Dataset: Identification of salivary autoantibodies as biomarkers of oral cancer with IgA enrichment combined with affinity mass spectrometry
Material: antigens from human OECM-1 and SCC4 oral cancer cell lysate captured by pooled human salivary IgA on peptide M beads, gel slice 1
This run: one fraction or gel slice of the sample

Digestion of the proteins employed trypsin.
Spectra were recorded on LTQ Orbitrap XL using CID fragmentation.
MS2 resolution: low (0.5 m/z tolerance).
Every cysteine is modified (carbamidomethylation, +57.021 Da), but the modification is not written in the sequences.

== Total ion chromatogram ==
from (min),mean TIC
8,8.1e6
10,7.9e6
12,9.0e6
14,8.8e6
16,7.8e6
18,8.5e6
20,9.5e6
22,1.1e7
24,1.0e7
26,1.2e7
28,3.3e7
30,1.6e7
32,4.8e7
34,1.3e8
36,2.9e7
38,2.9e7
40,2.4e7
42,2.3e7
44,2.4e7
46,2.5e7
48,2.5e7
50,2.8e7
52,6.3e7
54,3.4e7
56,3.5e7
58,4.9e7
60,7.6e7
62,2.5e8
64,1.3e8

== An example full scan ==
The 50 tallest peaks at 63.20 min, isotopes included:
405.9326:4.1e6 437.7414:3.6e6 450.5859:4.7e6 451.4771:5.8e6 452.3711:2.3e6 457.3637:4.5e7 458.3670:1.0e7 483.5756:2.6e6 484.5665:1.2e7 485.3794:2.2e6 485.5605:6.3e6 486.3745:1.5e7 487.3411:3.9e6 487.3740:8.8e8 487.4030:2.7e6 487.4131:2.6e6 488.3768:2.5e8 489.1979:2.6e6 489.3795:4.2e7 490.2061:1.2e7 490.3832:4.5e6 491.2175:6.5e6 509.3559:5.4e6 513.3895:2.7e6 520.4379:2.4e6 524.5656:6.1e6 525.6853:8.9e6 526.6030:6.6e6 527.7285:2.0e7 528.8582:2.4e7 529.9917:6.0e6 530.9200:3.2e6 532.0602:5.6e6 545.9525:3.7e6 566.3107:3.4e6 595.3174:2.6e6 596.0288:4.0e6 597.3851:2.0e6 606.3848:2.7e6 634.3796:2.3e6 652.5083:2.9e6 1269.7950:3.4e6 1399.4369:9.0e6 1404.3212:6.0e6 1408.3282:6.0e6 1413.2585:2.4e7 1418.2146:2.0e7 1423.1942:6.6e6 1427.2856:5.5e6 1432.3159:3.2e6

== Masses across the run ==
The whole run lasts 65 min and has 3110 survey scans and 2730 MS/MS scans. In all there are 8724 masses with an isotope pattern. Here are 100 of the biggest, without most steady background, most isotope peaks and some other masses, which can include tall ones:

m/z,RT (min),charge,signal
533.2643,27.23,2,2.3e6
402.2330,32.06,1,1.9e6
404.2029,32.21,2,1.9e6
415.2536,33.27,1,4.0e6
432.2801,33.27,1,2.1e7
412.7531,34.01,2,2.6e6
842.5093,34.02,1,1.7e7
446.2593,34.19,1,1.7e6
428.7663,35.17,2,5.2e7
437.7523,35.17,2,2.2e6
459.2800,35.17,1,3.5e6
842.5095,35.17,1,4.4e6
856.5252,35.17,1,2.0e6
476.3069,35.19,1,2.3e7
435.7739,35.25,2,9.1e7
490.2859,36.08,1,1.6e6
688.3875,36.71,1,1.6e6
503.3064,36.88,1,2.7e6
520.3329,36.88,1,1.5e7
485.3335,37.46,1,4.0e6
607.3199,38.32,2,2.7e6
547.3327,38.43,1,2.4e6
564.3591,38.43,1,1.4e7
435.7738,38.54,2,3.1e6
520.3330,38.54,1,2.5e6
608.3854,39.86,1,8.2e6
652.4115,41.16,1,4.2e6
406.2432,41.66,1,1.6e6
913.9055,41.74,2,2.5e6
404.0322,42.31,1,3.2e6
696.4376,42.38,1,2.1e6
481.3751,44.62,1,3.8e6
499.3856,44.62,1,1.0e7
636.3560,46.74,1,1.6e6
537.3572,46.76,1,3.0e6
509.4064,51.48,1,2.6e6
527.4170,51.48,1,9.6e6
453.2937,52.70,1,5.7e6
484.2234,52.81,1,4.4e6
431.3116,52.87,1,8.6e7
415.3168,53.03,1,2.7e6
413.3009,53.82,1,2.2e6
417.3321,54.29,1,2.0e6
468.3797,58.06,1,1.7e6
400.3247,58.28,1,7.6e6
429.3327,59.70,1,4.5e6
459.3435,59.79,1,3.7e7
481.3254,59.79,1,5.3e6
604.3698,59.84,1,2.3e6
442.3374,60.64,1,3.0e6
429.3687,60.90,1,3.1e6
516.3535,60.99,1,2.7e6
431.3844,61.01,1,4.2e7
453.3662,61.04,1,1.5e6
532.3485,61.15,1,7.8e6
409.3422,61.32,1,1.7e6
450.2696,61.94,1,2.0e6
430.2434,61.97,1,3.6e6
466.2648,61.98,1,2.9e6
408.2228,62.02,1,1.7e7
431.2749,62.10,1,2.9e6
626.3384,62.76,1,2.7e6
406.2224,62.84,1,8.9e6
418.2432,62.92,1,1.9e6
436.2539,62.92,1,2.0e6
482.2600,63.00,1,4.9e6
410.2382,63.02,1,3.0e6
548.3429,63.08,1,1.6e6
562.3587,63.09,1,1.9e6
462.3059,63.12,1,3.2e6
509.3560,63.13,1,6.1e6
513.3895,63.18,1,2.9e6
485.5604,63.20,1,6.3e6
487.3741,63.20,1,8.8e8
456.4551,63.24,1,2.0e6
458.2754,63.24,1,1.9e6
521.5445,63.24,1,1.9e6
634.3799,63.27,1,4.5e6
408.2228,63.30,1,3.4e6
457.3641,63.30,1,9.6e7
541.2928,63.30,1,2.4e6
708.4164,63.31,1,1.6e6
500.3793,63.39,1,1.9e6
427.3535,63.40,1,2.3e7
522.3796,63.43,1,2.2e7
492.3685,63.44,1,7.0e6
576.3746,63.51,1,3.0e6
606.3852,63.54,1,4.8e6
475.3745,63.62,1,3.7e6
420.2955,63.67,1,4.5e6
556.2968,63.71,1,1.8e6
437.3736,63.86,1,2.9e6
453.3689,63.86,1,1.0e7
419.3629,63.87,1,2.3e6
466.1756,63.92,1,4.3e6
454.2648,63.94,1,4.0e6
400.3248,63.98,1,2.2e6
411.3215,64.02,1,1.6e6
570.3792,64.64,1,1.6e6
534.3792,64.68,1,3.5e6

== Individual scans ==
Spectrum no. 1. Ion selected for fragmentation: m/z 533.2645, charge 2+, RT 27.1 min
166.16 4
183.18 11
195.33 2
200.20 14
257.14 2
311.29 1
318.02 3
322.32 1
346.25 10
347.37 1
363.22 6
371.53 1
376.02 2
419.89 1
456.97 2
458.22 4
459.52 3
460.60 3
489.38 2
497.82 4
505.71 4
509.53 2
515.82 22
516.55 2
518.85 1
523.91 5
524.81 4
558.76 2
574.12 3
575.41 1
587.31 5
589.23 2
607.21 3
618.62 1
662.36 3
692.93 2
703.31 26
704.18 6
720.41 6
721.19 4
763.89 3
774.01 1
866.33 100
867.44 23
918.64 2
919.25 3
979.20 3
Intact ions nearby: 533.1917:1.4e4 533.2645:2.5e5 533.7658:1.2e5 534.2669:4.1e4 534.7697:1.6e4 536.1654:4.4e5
Top candidate: AQYEDIAQK 99%
Protein: Keratin, type II cytoskeletal 1 (KRT1, P04264) (or a close relative), a common contaminant
Annotation: b2-NH3 183.18 | b2 200.20 | y2-H2O 257.14 | y3 346.25 | b3 363.22 | y8²⁺ 497.82 | b5-H2O 589.23 | b5 607.21 | y6 703.31 | y6 isotope 704.18 | b6 720.41 | y7 866.33 | y7 isotope 867.44 | b8 919.25

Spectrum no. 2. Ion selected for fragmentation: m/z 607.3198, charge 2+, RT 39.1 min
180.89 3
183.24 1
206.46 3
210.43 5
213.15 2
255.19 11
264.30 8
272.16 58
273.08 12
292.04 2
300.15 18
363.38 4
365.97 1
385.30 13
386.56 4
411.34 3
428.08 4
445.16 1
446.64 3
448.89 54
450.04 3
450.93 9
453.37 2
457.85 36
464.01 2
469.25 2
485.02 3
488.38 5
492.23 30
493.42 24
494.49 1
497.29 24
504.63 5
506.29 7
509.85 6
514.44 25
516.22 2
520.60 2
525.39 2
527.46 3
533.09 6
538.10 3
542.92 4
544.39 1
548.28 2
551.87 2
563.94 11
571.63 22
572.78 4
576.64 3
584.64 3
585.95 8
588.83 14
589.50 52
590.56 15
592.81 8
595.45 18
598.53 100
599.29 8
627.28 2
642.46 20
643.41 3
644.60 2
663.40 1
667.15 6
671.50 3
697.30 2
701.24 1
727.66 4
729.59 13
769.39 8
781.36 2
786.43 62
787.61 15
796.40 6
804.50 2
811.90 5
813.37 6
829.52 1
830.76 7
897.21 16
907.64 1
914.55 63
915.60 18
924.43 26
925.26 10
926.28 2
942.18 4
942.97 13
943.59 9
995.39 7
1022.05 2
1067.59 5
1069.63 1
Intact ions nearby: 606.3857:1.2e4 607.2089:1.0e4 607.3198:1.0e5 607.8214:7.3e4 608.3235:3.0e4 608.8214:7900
Top candidate: WLQGSQELPR 99%
Protein: Immunoglobulin alpha-2 heavy chain (P0DOX2) (or a close relative)
Annotation: y2-NH3 255.19 | y2 or a2 272.16 | b2 300.15 | y3 385.30 | b3-NH3 411.34 | y8-H2O²⁺ 448.89 | y8²⁺ 457.85 | y4-NH3 497.29 | y4 514.44 | parent-H2O²⁺ 598.53 | y5 642.46 | y5 isotope 643.41 | y6 729.59 | y7-NH3 769.39 | y7 786.43 | y7 isotope 787.61 | y8 914.55 | y8 isotope 915.60 | b8-H2O 924.43 | b8-H2O isotope 925.26

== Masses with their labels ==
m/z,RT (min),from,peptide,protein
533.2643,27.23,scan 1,AQYEDIAQK,"KRT1 (or a close relative), a contaminant"
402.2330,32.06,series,"probably an ethoxylated polymer, one of a series with steps of C2H4O",-
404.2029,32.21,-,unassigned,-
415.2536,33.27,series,"probably an ethoxylated polymer, one of a series with steps of C2H4O",-
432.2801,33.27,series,"probably an ethoxylated polymer, one of a series with steps of C2H4O",-
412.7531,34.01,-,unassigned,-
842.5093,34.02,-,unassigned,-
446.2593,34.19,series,"probably an ethoxylated polymer, one of a series with steps of C2H4O",-
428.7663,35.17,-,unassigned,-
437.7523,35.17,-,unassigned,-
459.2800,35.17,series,"probably an ethoxylated polymer, one of a series with steps of C2H4O",-
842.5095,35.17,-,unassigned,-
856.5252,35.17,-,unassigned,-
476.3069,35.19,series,"probably an ethoxylated polymer, one of a series with steps of C2H4O",-
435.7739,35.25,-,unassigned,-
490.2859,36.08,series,"probably an ethoxylated polymer, one of a series with steps of C2H4O",-
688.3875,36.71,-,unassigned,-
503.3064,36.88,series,"probably an ethoxylated polymer, one of a series with steps of C2H4O",-
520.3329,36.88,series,"probably an ethoxylated polymer, one of a series with steps of C2H4O",-
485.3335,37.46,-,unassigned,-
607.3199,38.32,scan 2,WLQGSQELPR,Immunoglobulin alpha-2 heavy chain (P0DOX2) (or a close relative)
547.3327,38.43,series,"probably an ethoxylated polymer, one of a series with steps of C2H4O",-
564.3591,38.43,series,"probably an ethoxylated polymer, one of a series with steps of C2H4O",-
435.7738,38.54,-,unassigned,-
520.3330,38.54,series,"probably an ethoxylated polymer, one of a series with steps of C2H4O",-
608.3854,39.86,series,"probably an ethoxylated polymer, one of a series with steps of C2H4O",-
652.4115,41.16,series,"probably an ethoxylated polymer, one of a series with steps of C2H4O",-
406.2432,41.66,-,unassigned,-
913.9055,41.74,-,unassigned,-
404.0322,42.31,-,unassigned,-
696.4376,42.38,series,"probably an ethoxylated polymer, one of a series with steps of C2H4O",-
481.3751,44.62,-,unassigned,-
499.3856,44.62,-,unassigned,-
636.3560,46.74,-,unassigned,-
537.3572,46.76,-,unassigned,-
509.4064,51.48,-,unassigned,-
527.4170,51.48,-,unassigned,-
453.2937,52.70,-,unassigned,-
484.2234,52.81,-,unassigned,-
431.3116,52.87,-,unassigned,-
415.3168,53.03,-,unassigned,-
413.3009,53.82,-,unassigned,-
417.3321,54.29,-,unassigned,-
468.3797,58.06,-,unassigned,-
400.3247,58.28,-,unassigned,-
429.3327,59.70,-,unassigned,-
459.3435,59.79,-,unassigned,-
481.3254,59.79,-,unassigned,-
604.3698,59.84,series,"probably an ethoxylated polymer, one of a series with steps of C2H4O",-
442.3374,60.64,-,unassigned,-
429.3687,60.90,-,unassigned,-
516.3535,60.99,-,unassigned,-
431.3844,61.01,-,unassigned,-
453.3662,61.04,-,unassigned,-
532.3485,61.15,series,"probably an ethoxylated polymer, one of a series with steps of C2H4O",-
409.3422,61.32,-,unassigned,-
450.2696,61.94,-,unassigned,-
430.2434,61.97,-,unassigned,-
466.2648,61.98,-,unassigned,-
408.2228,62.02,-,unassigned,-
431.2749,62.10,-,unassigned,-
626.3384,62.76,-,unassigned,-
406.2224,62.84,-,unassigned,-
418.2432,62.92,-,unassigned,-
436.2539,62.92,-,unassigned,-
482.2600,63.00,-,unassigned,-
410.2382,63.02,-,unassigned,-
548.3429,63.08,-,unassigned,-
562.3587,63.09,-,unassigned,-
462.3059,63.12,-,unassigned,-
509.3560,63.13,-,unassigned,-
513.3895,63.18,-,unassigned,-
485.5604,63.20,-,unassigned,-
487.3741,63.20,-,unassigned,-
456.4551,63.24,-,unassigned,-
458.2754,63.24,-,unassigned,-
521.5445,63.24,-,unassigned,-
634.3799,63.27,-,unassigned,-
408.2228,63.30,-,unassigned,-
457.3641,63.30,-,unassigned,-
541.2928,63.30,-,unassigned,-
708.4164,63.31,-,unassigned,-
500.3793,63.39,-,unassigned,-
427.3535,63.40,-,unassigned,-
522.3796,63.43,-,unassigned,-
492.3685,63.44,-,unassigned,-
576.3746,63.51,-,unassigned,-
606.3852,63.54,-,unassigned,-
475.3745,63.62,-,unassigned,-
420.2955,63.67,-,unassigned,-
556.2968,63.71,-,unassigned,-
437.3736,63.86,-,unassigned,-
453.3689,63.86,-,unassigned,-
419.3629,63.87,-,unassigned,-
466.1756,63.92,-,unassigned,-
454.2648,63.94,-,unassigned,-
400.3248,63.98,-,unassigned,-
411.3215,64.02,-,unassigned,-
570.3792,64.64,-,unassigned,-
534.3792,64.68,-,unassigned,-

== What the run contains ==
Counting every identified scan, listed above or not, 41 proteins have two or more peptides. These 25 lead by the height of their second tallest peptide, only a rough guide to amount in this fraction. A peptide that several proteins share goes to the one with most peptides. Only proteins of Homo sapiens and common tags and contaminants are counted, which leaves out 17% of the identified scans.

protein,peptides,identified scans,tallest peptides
"Trypsin (P00761, Sus scrofa), a common contaminant",15,68,1.4e8 4.5e7 5.7e5
"Immunoglobulin heavy constant alpha 1 (IGHA1, P01876)",5,33,6.0e6 4.1e6 1.3e6
"Keratin, type II cytoskeletal 1 (KRT1, P04264), a common contaminant",34,91,3.8e6 2.3e6 1.6e6
"Keratin, type I cytoskeletal 10 (KRT10, P13645), a common contaminant",23,65,1.7e6 1.5e6 1.2e6
"Keratin, type I cytoskeletal 9 (KRT9, P35527), a common contaminant",15,52,1.4e6 1.3e6 7.4e5
Immunoglobulin alpha-2 heavy chain (P0DOX2),12,31,2.7e6 7.4e5 3.6e5
"Keratin, type II cytoskeletal 2 epidermal (KRT2, P35908), a common contaminant",23,49,8.7e5 5.3e5 3.5e5
"Scavenger receptor cysteine-rich domain-containing protein DMBT1 (DMBT1, Q9UGM3)",10,28,1.3e6 3.3e5 1.9e5
"Actin, cytoplasmic 2 (ACTG1, P63261) (or a close relative)",9,18,3.6e5 2.8e5 2.7e5
"Polymeric immunoglobulin receptor (PIGR, P01833)",14,37,3.0e5 2.1e5 1.7e5
"Keratin, type II cytoskeletal 5 (KRT5, P13647), a common contaminant",12,19,3.0e5 2.1e5 1.9e5
"Neutrophil defensin 3 (DEFA3, P59666) (or a close relative)",2,6,4.2e5 2.1e5
"Keratin, type I cytoskeletal 14 (KRT14, P02533), a common contaminant",10,19,2.2e5 2.0e5 1.6e5
"Immunoglobulin lambda constant 2 (IGLC2, P0DOY2) (or a close relative)",4,12,1.3e6 1.8e5 1.8e4
"Myosin-9 (MYH9, P35579)",36,76,1.9e5 1.6e5 1.2e5
"Kappa-casein (CSN3, P02668, Bos taurus), a common contaminant",2,3,1.0e5 9.7e4
"Mucin-5B (MUC5B, Q9HC84)",8,13,8.5e4 7.4e4 5.6e4
"Keratin, type II cuticular Hb4 (KRT84, Q9NSB2), a common contaminant",6,7,8.9e4 6.9e4 2.3e4
Immunoglobulin kappa light chain (P0DOX7) (or a close relative),4,9,9.4e4 6.0e4 4.5e4
"BPI fold-containing family B member 2 (BPIFB2, Q8N4F0)",3,5,1.5e5 5.8e4 4.9e4
"Alpha-S2-casein (CSN1S2, P02663, Bos taurus), a common contaminant",4,5,1.3e5 5.1e4 2.2e4
"Keratin, type II cytoskeletal 6A (KRT6A, P02538), a common contaminant",6,11,6.0e4 4.2e4 3.1e4
"Keratin, type I cytoskeletal 16 (KRT16, P08779), a common contaminant",4,7,6.0e4 3.6e4 2.8e4
"Beta-lactoglobulin (LGB, P02754, Bos taurus), a common contaminant",2,4,3.9e4 3.6e4
"Albumin (ALB, P02768)",4,7,7.2e4 3.5e4 2.3e4